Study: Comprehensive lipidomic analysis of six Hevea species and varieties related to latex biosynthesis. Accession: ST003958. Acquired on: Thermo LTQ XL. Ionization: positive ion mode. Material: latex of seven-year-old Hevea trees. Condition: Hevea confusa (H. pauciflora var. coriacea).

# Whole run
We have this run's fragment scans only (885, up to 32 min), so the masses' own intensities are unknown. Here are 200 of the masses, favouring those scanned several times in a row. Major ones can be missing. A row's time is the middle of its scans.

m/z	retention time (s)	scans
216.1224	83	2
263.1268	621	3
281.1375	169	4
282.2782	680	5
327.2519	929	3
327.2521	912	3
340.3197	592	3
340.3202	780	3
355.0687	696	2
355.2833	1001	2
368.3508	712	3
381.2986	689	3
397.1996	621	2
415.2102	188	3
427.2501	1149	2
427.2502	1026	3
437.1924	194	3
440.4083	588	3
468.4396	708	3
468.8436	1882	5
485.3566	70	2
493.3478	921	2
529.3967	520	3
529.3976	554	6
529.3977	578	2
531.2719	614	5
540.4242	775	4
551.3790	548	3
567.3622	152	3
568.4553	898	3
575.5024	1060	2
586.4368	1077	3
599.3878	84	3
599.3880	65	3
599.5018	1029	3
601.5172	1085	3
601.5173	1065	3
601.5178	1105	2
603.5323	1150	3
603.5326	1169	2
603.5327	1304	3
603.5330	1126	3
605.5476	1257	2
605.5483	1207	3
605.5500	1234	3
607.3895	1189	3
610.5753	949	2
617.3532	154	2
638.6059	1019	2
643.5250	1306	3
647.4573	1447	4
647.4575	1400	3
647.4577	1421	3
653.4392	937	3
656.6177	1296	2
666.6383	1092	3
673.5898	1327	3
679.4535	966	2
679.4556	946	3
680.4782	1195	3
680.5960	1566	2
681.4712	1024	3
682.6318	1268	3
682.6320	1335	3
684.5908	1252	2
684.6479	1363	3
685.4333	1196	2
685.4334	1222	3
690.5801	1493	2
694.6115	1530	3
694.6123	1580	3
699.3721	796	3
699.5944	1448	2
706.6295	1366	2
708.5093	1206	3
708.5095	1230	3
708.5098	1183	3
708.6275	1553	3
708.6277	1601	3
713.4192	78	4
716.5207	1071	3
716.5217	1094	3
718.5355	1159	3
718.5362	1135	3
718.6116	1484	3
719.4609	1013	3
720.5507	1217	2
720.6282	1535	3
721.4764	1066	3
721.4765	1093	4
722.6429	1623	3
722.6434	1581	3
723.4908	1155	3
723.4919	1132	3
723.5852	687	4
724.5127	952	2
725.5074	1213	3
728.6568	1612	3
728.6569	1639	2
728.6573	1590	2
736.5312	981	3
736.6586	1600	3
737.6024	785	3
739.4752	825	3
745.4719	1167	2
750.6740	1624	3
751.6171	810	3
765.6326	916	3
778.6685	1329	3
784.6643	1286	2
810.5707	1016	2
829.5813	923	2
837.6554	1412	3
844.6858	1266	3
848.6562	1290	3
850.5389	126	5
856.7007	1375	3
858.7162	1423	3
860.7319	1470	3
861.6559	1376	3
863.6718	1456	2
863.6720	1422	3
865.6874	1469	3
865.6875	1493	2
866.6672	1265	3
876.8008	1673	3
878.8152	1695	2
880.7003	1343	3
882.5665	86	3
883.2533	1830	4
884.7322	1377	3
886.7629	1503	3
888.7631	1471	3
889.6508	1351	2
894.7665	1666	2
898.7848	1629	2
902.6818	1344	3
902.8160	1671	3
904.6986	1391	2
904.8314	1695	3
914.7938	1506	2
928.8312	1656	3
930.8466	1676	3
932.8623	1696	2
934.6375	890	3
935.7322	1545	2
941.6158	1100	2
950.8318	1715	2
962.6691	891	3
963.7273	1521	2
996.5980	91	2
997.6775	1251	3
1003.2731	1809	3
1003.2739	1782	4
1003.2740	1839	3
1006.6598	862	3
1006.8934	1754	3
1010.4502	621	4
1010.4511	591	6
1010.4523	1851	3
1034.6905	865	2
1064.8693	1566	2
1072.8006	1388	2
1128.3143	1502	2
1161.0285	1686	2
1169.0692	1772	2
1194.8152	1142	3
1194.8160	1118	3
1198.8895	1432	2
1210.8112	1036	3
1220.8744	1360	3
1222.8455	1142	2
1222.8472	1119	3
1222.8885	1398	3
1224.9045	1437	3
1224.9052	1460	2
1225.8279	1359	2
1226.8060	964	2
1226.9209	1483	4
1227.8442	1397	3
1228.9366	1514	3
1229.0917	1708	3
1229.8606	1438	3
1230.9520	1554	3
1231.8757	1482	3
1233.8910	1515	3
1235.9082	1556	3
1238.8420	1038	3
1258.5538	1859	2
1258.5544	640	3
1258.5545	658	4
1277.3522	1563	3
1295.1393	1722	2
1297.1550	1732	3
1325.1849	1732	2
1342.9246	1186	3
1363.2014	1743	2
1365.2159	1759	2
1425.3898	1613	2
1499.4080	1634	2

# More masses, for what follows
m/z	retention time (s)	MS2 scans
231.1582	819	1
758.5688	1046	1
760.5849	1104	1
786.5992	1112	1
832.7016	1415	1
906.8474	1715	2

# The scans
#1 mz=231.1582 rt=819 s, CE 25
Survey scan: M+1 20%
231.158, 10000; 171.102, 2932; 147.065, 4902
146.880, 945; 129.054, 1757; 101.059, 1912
[M+H]+ of C12H22O4; best candidate, uncertain: Diisopropyl adipate, CC(C)OC(=O)CCCCC(=O)OC(C)C. Class: Fatty Acyls.
Fragment ions:
- 231.158 = C12H23O4+ (precursor)
- 147.065 = C6H11O4+ (C6H12 lost)
- 129.054 = C6H9O3+ (C6H14O lost)
- 101.059 = C5H9O2+ (C7H14O2 lost)
Candidates for C12H22O4 [M+H]+, with the chance of each:
- Diisopropyl adipate, CC(C)OC(=O)CCCCC(=O)OC(C)C 60%
- something else 40%

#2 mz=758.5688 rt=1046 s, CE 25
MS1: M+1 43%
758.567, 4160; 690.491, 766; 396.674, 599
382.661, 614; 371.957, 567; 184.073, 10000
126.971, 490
phosphatidylcholine; PC 34:2; C42H80NO8P; [M+H]+. Only the total of carbons and double bonds is known.
Fragment ions:
- 758.567 = C42H81NO8P+ (precursor)
- 184.073 = C5H15NO4P+

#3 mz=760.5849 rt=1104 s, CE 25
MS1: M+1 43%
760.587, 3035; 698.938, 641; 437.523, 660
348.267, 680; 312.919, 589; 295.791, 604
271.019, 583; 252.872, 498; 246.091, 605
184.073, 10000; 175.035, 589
[M+H]+ of PC 34:1, C42H82NO8P (rule-based lipid annotation).
Fragment ions:
- 760.587 = C42H83NO8P+ (precursor)
- 348.267 = C25H34N+
- 184.073 = C5H15NO4P+
- 175.035 = C3H12O6P+

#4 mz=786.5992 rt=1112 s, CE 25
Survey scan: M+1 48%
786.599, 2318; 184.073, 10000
PC 36:2, C44H84NO8P, [M+H]+; phosphatidylcholine by its class-specific fragments. Sum composition; the individual chains are not resolved.
Fragment ions:
- 786.599 = C44H85NO8P+ (precursor)
- 184.073 = C5H15NO4P+

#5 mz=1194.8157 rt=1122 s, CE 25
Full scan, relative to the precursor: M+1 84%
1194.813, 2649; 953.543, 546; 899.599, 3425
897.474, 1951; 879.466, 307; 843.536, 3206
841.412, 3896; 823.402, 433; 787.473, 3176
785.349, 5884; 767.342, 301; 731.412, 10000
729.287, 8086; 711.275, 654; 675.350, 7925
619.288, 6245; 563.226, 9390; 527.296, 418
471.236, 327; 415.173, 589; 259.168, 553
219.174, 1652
Best structure, with high confidence: Antioxidant 1010, CC(C)(C)c1cc(CCC(=O)OCC(COC(=O)CCc2cc(C(C)(C)C)c(O)c(C(C)(C)C)c2)(COC(=O)CCc2cc(C(C)(C)C)c(O)c(C(C)(C)C)c2)COC(=O)CCc2cc(C(C)(C)C)c(O)c(C(C)(C)C)c2)cc(C(C)(C)C)c1O (C73H108O12, [M+NH4]+).
Fragment ions:
- 1194.813 = C73H112NO12+ (precursor)
- 899.599 = C56H83O9+
- 897.474 = C53H69O12+
- 843.536 = C52H75O9+
- 841.412 = C49H61O12+
- 787.473 = C48H67O9+
- 785.349 = C45H53O12+
- 731.412 = C44H59O9+
- 729.287 = C41H45O12+
- 675.350 = C40H51O9+
- 415.173 = C23H27O7+
- 259.168 = C17H23O2+
- 219.174 = C15H23O+

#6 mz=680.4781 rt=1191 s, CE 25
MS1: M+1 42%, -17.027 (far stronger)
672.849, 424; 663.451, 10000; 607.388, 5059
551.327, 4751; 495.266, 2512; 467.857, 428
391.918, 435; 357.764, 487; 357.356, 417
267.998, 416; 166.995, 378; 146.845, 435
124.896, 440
Likely Tris(2,4-di-tert-butylphenyl)phosphate, CC(C)(C)c1ccc(OP(=O)(Oc2ccc(C(C)(C)C)cc2C(C)(C)C)Oc2ccc(C(C)(C)C)cc2C(C)(C)C)c(C(C)(C)C)c1 (C42H63O4P, [M+NH4]+). Class: Organic phosphoric acids and derivatives.
Fragment ions:
- 663.451 = C42H64O4P+ (NH3 lost)
- 607.388 = C38H56O4P+ (C4H11N lost)
- 551.327 = C34H48O4P+ (C8H19N lost)
Candidates for C42H63O4P [M+NH4]+, with the chance of each:
- Tris(2,4-di-tert-butylphenyl)phosphate, CC(C)(C)c1ccc(OP(=O)(Oc2ccc(C(C)(C)C)cc2C(C)(C)C)Oc2ccc(C(C)(C)C)cc2C(C)(C)C)c(C(C)(C)C)c1 72%
- tris(3,5-ditert-butylphenyl) phosphate, CC(C)(C)c1cc(OP(=O)(Oc2cc(C(C)(C)C)cc(C(C)(C)C)c2)Oc2cc(C(C)(C)C)cc(C(C)(C)C)c2)cc(C(C)(C)C)c1 4%
- something else 24%

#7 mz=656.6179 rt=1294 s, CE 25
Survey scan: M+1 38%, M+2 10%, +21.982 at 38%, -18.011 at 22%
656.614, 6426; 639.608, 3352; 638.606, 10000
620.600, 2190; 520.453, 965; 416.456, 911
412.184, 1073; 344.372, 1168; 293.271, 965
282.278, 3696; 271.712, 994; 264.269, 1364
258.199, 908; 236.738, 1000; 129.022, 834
A weak lead: Cer 40:0;O4, C40H81NO5, [M+H]+.
Fragment ions:
- 656.614 = C40H82NO5+ (precursor)
- 638.606 = C40H80NO4+ (H2O lost)
- 282.278 = C18H36NO+

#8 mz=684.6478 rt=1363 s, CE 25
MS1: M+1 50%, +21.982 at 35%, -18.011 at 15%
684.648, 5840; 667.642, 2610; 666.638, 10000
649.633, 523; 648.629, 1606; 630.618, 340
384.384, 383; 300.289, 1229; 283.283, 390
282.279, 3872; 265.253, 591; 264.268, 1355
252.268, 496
A weak lead: Cer 42:0;O4, C42H85NO5, [M+H]+.
Fragment ions:
- 684.648 = C42H86NO5+ (precursor)
- 666.638 = C42H84NO4+ (H2O lost)
- 300.289 = C18H38NO2+
- 282.279 = C18H36NO+
- 252.268 = C17H34N+

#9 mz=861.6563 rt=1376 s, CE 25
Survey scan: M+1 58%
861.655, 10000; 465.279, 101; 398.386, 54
[M+Na]+ of C53H90O7; a weak lead is CCCCCC=CCC=CCCCCCCCC(=O)OCC1OC(OC2CCC3(C)C(=CCC4C3CCC3(C)C(C(C)CCC(CC)C(C)C)CCC43)C2)C(O)C(O)C1O or something close to it. Class: Steroids and steroid derivatives. Another ion of the same compound would help confirm this.
Fragment ions:
- 861.655 = C53H90NaO7+ (precursor)
- 465.279 = C24H42NaO7+

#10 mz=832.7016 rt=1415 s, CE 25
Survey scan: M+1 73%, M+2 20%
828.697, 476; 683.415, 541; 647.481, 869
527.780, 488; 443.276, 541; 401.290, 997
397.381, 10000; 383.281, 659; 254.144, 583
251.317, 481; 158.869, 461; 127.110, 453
[M+NH4]+ of C51H90O7; probably Sitoindoside I, CCCCCCCCCCCCCCCC(=O)OCC1OC(OC2CCC3(C)C(=CCC4C3CCC3(C)C(C(C)CCC(CC)C(C)C)CCC43)C2)C(O)C(O)C1O or a near isomer. Class: Steroids and steroid derivatives.
Fragment ions:
- 443.276 = C27H39O5+
- 397.381 = C29H49+

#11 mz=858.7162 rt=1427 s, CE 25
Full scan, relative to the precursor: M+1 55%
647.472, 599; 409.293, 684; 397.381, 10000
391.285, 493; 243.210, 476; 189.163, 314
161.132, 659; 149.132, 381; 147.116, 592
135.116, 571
[M+NH4]+ of C53H92O7: Sitoindoside II, CCCCCCCCC=CCCCCCCCC(=O)OCC1OC(OC2CCC3(C)C(=CCC4C3CCC3(C)C(C(C)CCC(CC)C(C)C)CCC43)C2)C(O)C(O)C1O, or an isomer much like it. Class: Steroids and steroid derivatives.
Fragment ions:
- 409.293 = C24H41O5+
- 397.381 = C29H49+
- 243.210 = C18H27+
- 161.132 = C12H17+
- 147.116 = C11H15+
- 135.116 = C10H15+
Candidates for C53H92O7 [M+NH4]+, with the chance of each:
- Sitoindoside II, CCCCCCCCC=CCCCCCCCC(=O)OCC1OC(OC2CCC3(C)C(=CCC4C3CCC3(C)C(C(C)CCC(CC)C(C)C)CCC43)C2)C(O)C(O)C1O 45%
- something else 55%

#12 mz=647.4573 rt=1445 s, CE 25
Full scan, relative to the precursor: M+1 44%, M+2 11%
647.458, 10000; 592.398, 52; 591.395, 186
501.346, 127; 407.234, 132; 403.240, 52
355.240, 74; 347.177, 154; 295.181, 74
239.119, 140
Ion C42H64O3P+, likely [M+H]+ of C42H63O3P; structure open. Class: Benzene and substituted derivatives.
Fragment ions:
- 647.458 = C42H64O3P+ (precursor)
- 591.395 = C38H56O3P+ (C4H8 lost)
- 501.346 = C31H50O3P+ (C11H14 lost)
- 355.240 = C27H31+
- 347.177 = C27H23+

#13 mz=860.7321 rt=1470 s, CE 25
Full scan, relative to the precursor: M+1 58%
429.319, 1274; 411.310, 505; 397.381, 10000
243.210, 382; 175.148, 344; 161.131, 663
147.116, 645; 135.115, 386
C53H94O7, [M+NH4]+: CCCCCCCCCCCCCCCCCC(=O)OCC1OC(OC2CCC3(C)C(=CCC4C3CCC3(C)C(C(C)CCC(CC)C(C)C)CCC43)C2)C(O)C(O)C1O or an isomer (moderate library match). Chain isomers are possible. Class: Steroids and steroid derivatives.
Fragment ions:
- 429.319 = C24H45O6+
- 397.381 = C29H49+
- 243.210 = C18H27+
- 175.148 = C13H19+
- 161.131 = C12H17+
- 147.116 = C11H15+
- 135.115 = C10H15+

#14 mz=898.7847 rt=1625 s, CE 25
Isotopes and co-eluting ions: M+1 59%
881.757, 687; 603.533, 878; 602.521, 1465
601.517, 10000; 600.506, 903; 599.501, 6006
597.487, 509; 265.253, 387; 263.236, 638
triacylglycerol; TG 54:5; C57H100O6; [M+NH4]+. Only the total of carbons and double bonds is known.
Fragment ions:
- 881.757 = C57H101O6+ (NH3 lost)
- 603.533 = C39H71O4+
- 601.517 = C39H69O4+
- 599.501 = C39H67O4+
- 263.236 = C18H31O+

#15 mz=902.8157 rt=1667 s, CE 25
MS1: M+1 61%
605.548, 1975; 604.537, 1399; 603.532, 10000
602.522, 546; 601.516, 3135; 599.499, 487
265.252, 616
triacylglycerol; TG 54:3; C57H104O6; [M+NH4]+. Only the total of carbons and double bonds is known.
Fragment ions:
- 605.548 = C39H73O4+
- 603.532 = C39H71O4+
- 601.516 = C39H69O4+
- 265.252 = C18H33O+

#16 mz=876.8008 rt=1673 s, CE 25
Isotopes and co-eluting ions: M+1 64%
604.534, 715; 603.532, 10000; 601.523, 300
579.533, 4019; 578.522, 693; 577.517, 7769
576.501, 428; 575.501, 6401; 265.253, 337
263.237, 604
Level 3: TG 52:2 | C55H102O6 | [M+NH4]+. Sum composition; the individual chains are not resolved.
Fragment ions:
- 603.532 = C39H71O4+
- 579.533 = C37H71O4+
- 577.517 = C37H69O4+
- 575.501 = C37H67O4+

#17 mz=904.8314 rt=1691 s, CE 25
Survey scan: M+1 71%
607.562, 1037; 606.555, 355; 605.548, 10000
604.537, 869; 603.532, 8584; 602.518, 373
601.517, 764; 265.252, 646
Level 3: TG 54:2 | C57H106O6 | [M+NH4]+. Only the total of carbons and double bonds is known.
Fragment ions:
- 607.562 = C39H75O4+
- 605.548 = C39H73O4+
- 603.532 = C39H71O4+
- 265.252 = C18H33O+

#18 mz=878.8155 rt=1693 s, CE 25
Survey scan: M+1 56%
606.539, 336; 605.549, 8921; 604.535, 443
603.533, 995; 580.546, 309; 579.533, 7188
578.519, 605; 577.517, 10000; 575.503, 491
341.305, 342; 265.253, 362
Level 3: TG 52:1 | C55H104O6 | [M+NH4]+. Only the total of carbons and double bonds is known.
Fragment ions:
- 605.549 = C39H73O4+
- 579.533 = C37H71O4+
- 577.517 = C37H69O4+

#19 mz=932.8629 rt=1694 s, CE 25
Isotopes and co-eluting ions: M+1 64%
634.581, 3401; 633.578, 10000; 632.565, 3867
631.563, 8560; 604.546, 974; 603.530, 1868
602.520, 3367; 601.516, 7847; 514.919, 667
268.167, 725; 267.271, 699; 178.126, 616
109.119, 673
[M+NH4]+ of TG 56:2, C59H110O6 (rule-based lipid annotation). Sum composition; the individual chains are not resolved.
Fragment ions:
- 633.578 = C41H77O4+
- 631.563 = C41H75O4+
- 603.530 = C39H71O4+

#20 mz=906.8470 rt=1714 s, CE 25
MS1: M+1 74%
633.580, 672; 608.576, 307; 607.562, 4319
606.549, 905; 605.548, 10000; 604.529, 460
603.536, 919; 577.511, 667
triacylglycerol; TG 54:1; C57H108O6; [M+NH4]+. Sum composition; the individual chains are not resolved.
Fragment ions:
- 633.580 = C41H77O4+
- 607.562 = C39H75O4+
- 605.548 = C39H73O4+

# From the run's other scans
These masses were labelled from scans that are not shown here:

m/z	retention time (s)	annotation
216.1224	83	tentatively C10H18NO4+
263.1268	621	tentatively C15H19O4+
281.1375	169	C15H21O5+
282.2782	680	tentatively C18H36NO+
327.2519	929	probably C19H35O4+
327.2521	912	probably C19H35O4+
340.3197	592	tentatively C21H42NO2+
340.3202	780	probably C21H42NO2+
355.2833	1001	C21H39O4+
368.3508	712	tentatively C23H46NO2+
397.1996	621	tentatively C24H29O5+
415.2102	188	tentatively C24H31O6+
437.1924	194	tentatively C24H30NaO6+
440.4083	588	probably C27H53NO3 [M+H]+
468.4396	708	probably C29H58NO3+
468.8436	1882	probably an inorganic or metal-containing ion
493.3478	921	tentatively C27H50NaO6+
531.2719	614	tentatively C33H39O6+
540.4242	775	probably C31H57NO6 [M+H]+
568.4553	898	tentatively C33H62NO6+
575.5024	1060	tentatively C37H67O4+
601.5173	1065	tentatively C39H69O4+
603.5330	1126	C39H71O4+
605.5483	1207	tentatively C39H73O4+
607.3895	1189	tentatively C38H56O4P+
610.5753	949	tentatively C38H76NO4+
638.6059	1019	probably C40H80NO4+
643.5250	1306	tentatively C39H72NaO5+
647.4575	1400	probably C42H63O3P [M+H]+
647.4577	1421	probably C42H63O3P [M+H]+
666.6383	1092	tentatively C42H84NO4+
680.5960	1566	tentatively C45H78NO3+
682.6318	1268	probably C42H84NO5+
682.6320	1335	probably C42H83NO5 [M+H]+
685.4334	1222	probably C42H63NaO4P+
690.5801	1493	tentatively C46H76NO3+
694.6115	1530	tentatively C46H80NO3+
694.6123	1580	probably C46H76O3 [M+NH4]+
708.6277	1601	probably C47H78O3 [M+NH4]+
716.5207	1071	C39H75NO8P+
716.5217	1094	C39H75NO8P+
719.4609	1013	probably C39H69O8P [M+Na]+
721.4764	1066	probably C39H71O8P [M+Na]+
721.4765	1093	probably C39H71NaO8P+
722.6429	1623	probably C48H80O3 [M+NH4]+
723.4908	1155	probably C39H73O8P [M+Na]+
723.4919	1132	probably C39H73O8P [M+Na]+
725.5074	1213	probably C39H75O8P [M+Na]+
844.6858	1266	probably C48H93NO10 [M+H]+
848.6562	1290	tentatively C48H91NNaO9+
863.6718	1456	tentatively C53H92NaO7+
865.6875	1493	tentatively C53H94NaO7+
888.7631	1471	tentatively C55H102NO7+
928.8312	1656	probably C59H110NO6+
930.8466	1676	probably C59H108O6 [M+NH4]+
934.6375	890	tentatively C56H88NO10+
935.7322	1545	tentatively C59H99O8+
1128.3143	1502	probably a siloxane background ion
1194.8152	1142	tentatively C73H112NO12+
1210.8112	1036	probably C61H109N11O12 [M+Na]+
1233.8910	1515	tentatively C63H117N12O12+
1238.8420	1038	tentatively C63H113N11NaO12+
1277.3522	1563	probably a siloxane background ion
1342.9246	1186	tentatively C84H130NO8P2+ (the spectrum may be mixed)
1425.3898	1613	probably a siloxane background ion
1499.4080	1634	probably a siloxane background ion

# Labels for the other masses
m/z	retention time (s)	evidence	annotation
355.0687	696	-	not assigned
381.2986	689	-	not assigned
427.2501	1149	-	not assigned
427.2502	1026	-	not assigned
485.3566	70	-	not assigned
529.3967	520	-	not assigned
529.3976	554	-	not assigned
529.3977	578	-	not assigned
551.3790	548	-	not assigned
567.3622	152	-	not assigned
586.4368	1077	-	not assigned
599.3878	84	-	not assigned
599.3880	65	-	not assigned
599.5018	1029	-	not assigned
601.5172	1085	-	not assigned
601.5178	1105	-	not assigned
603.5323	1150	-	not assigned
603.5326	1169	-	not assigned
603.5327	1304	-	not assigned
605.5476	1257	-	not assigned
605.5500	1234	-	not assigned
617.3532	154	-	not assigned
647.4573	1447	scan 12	probably C42H63O3P [M+H]+
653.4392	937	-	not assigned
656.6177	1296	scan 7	tentatively Cer 40:0;O4, C40H81NO5 [M+H]+
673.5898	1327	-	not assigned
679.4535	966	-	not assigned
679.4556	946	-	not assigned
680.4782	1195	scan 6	likely Tris(2,4-di-tert-butylphenyl)phosphate, C42H63O4P [M+NH4]+, usually a lab contaminant
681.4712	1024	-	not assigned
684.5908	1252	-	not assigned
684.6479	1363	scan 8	tentatively Cer 42:0;O4, C42H85NO5 [M+H]+
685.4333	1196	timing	probably [M+Na]+ of the molecule that gives 680.4782 (likely Tris(2,4-di-tert-butylphenyl)phosphate), usually a lab contaminant
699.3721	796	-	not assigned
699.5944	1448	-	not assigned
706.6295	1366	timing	probably [M+Na]+ of the molecule that gives 684.6479 (tentatively Cer 42:0;O4)
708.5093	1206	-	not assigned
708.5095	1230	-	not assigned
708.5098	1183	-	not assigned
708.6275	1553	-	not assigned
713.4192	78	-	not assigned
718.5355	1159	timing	probably [M+NH4]+ of the molecule that gives 723.4908 (C39H73O8P)
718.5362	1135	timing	probably [M+NH4]+ of the molecule that gives 723.4919 (C39H73O8P)
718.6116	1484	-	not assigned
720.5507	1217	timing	probably [M+NH4]+ of the molecule that gives 725.5074 (C39H75O8P)
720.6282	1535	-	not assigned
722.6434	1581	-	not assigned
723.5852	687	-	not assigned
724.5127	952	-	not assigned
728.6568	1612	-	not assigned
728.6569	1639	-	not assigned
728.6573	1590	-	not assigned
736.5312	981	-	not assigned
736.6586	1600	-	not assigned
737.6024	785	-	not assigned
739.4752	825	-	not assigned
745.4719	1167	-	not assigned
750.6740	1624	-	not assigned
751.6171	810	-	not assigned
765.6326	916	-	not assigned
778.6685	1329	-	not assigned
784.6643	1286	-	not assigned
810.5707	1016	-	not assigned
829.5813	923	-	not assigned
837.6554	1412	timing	probably [M+Na]+ of the molecule that gives 832.7016 (likely Sitoindoside I or an isomer)
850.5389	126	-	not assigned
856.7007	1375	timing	probably [M+NH4]+ of the molecule that gives 861.6559 (C53H90O7)
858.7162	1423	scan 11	Sitoindoside II or an isomer, C53H92O7 [M+NH4]+
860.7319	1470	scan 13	tentatively CCCCCCCCCCCCCCCCCC(=O)OCC1OC(OC2CCC3(C)C(=CCC4C3CCC3(C)C(C(C)CCC(CC)C(C)C)CCC43)C2)C(O)C(O)C1O or an isomer, C53H94O7 [M+NH4]+
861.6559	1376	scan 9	tentatively CCCCCC=CCC=CCCCCCCCC(=O)OCC1OC(OC2CCC3(C)C(=CCC4C3CCC3(C)C(C(C)CCC(CC)C(C)C)CCC43)C2)C(O)C(O)C1O or an isomer, C53H90O7 [M+Na]+
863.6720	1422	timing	probably [M+Na]+ of the molecule that gives 858.7162 (Sitoindoside II or an isomer)
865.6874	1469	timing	probably [M+Na]+ of the molecule that gives 860.7319 (C53H94O7)
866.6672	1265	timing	probably [M+Na]+ of the molecule that gives 844.6858 (C48H93NO10)
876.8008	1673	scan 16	TG 52:2, C55H102O6 [M+NH4]+
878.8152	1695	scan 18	TG 52:1, C55H104O6 [M+NH4]+
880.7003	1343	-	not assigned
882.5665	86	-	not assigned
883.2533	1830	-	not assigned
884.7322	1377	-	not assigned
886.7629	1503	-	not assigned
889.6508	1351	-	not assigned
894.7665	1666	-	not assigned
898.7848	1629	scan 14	TG 54:5, C57H100O6 [M+NH4]+
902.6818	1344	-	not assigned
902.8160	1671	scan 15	TG 54:3, C57H104O6 [M+NH4]+
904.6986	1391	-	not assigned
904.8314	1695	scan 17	TG 54:2, C57H106O6 [M+NH4]+
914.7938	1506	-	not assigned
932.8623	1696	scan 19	TG 56:2, C59H110O6 [M+NH4]+
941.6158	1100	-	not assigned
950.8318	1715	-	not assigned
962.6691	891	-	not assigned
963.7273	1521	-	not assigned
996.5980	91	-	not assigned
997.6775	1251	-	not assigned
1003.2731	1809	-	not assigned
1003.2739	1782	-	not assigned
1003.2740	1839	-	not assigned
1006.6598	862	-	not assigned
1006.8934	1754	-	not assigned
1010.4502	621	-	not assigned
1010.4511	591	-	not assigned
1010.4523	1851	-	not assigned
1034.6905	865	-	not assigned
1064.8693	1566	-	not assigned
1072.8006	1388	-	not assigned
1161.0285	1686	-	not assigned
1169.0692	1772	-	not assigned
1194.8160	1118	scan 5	Antioxidant 1010, C73H108O12 [M+NH4]+, usually a lab contaminant
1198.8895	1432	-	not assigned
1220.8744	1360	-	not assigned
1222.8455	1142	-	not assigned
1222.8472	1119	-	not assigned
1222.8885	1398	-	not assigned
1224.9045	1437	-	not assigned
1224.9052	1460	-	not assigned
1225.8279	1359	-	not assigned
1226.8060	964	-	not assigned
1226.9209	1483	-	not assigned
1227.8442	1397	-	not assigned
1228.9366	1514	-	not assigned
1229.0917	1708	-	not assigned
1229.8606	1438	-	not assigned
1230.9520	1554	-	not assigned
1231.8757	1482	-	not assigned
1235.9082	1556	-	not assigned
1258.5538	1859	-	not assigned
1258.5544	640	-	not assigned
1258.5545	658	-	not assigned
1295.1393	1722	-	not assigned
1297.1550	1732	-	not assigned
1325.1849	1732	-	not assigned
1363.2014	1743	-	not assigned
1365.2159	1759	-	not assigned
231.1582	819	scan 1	tentatively Diisopropyl adipate, C12H22O4 [M+H]+, usually a lab contaminant
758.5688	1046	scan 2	PC 34:2, C42H80NO8P [M+H]+
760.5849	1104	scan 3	PC 34:1, C42H82NO8P [M+H]+
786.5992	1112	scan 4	PC 36:2, C44H84NO8P [M+H]+
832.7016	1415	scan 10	likely Sitoindoside I or an isomer, C51H90O7 [M+NH4]+
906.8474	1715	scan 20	TG 54:1, C57H108O6 [M+NH4]+

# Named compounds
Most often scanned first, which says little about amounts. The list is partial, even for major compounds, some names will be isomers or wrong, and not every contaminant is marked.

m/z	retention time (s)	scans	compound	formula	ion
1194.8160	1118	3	Antioxidant 1010, usually a lab contaminant	C73H108O12	[M+NH4]+
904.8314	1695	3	TG 54:2	C57H106O6	[M+NH4]+
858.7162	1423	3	Sitoindoside II or an isomer	C53H92O7	[M+NH4]+
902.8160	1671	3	TG 54:3	C57H104O6	[M+NH4]+
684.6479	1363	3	tentatively Cer 42:0;O4	C42H85NO5	[M+H]+
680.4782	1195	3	likely Tris(2,4-di-tert-butylphenyl)phosphate, usually a lab contaminant	C42H63O4P	[M+NH4]+
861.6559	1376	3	tentatively CCCCCC=CCC=CCCCCCCCC(=O)OCC1OC(OC2CCC3(C)C(=CCC4C3CCC3(C)C(C(C)CCC(CC)C(C)C)CCC43)C2)C(O)C(O)C1O or an isomer	C53H90O7	[M+Na]+
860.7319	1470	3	tentatively CCCCCCCCCCCCCCCCCC(=O)OCC1OC(OC2CCC3(C)C(=CCC4C3CCC3(C)C(C(C)CCC(CC)C(C)C)CCC43)C2)C(O)C(O)C1O or an isomer	C53H94O7	[M+NH4]+
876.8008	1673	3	TG 52:2	C55H102O6	[M+NH4]+
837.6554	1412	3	likely Sitoindoside I or an isomer	C51H90O7	probably [M+Na]+
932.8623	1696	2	TG 56:2	C59H110O6	[M+NH4]+
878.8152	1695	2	TG 52:1	C55H104O6	[M+NH4]+
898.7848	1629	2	TG 54:5	C57H100O6	[M+NH4]+
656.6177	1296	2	tentatively Cer 40:0;O4	C40H81NO5	[M+H]+
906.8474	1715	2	TG 54:1	C57H108O6	[M+NH4]+
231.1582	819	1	tentatively Diisopropyl adipate, usually a lab contaminant	C12H22O4	[M+H]+
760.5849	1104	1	PC 34:1	C42H82NO8P	[M+H]+
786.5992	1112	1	PC 36:2	C44H84NO8P	[M+H]+
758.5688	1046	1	PC 34:2	C42H80NO8P	[M+H]+

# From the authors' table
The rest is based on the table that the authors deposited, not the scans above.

## Positive-mode lipids in latex of Hevea confusa (H. pauciflora variety)

Latex was tapped from seven-year-old Hevea confusa trees, a taxon treated as a variety of Hevea pauciflora, grown in a Hevea species collection in Indonesia. Lipids were extracted with chloroform and methanol and measured by reversed-phase LC-MS/MS in positive ion mode, which mainly captures neutral lipids, steryl glycosides, ceramides and galactolipids.

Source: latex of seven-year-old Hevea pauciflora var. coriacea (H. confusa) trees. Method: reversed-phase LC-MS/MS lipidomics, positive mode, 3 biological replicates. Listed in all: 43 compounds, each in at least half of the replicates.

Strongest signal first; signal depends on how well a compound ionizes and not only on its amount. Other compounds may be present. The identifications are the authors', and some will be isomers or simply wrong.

1. TG 18:1_18:1_18:2
2. TG 18:1_18:2_18:2
3. TG 18:2_18:2_18:2
4. ASG 29:1;O;Hex;FA 18:0
5. TG 18:0_18:1_18:2
6. ASG 29:1;O;Hex;FA 20:0
7. TG 16:0_18:2_18:2
8. ASG 29:1;O;Hex;FA 18:2
9. ASG 29:1;O;Hex;FA 18:1
10. TG 16:0_18:1_18:2
11. TG 20:0_18:1_18:2
12. ASG 29:1;O;Hex;FA 20:2
13. TG 16:0_18:1_18:1
14. Cer 18:0;O3/24:0;O
15. TG 18:0_18:1_18:1
16. TG 18:2_18:2_18:3
17. HexCer 18:1;O3/24:0;(2OH)
18. TG 20:0_18:1_18:1
19. DGDG 18:0_18:2
20. Cer 18:1;O3/24:0;(2OH)
21. DGDG 18:0_18:1
22. HexCer 18:2;O2/18:0;O
23. DGDG 18:1_18:2
24. ASG 29:1;O;Hex;FA 20:4
25. Cer 18:0;O3/23:0;O
26. HexCer 18:1;O3/26:0;(2OH)
27. Cer 18:0;O3/25:0;(2OH)
28. HexCer 18:1;O3/25:0;(2OH)
29. HexCer 18:1;O3/23:0;(2OH)
30. DG 18:0_18:2
31. HexCer 18:2;O2/24:0;O
32. Cer 18:1;O3/23:0;(2OH)
33. ASG 29:2;O;Hex;FA 18:2
34. ASG 29:1;O;Hex;FA 18:3
35. DGDG 18:2_18:2
36. Cer 18:1;O3/22:0;(2OH)
37. ASG 29:1;O;Hex;FA 22:2
38. HexCer 18:2;O2/16:0;O
39. DGGA 18:2_18:2
40. HexCer 18:2;O2/20:0;O
41. ST 29:1;O
42. DG 18:1_18:2
43. DG 18:0_18:1

Oleate- and linoleate-rich triacylglycerols top the list, followed by acylated hexosyl sitosterols. Digalactosyldiacylglycerols, galactolipids usually tied to plastid membranes, are detected here at low levels.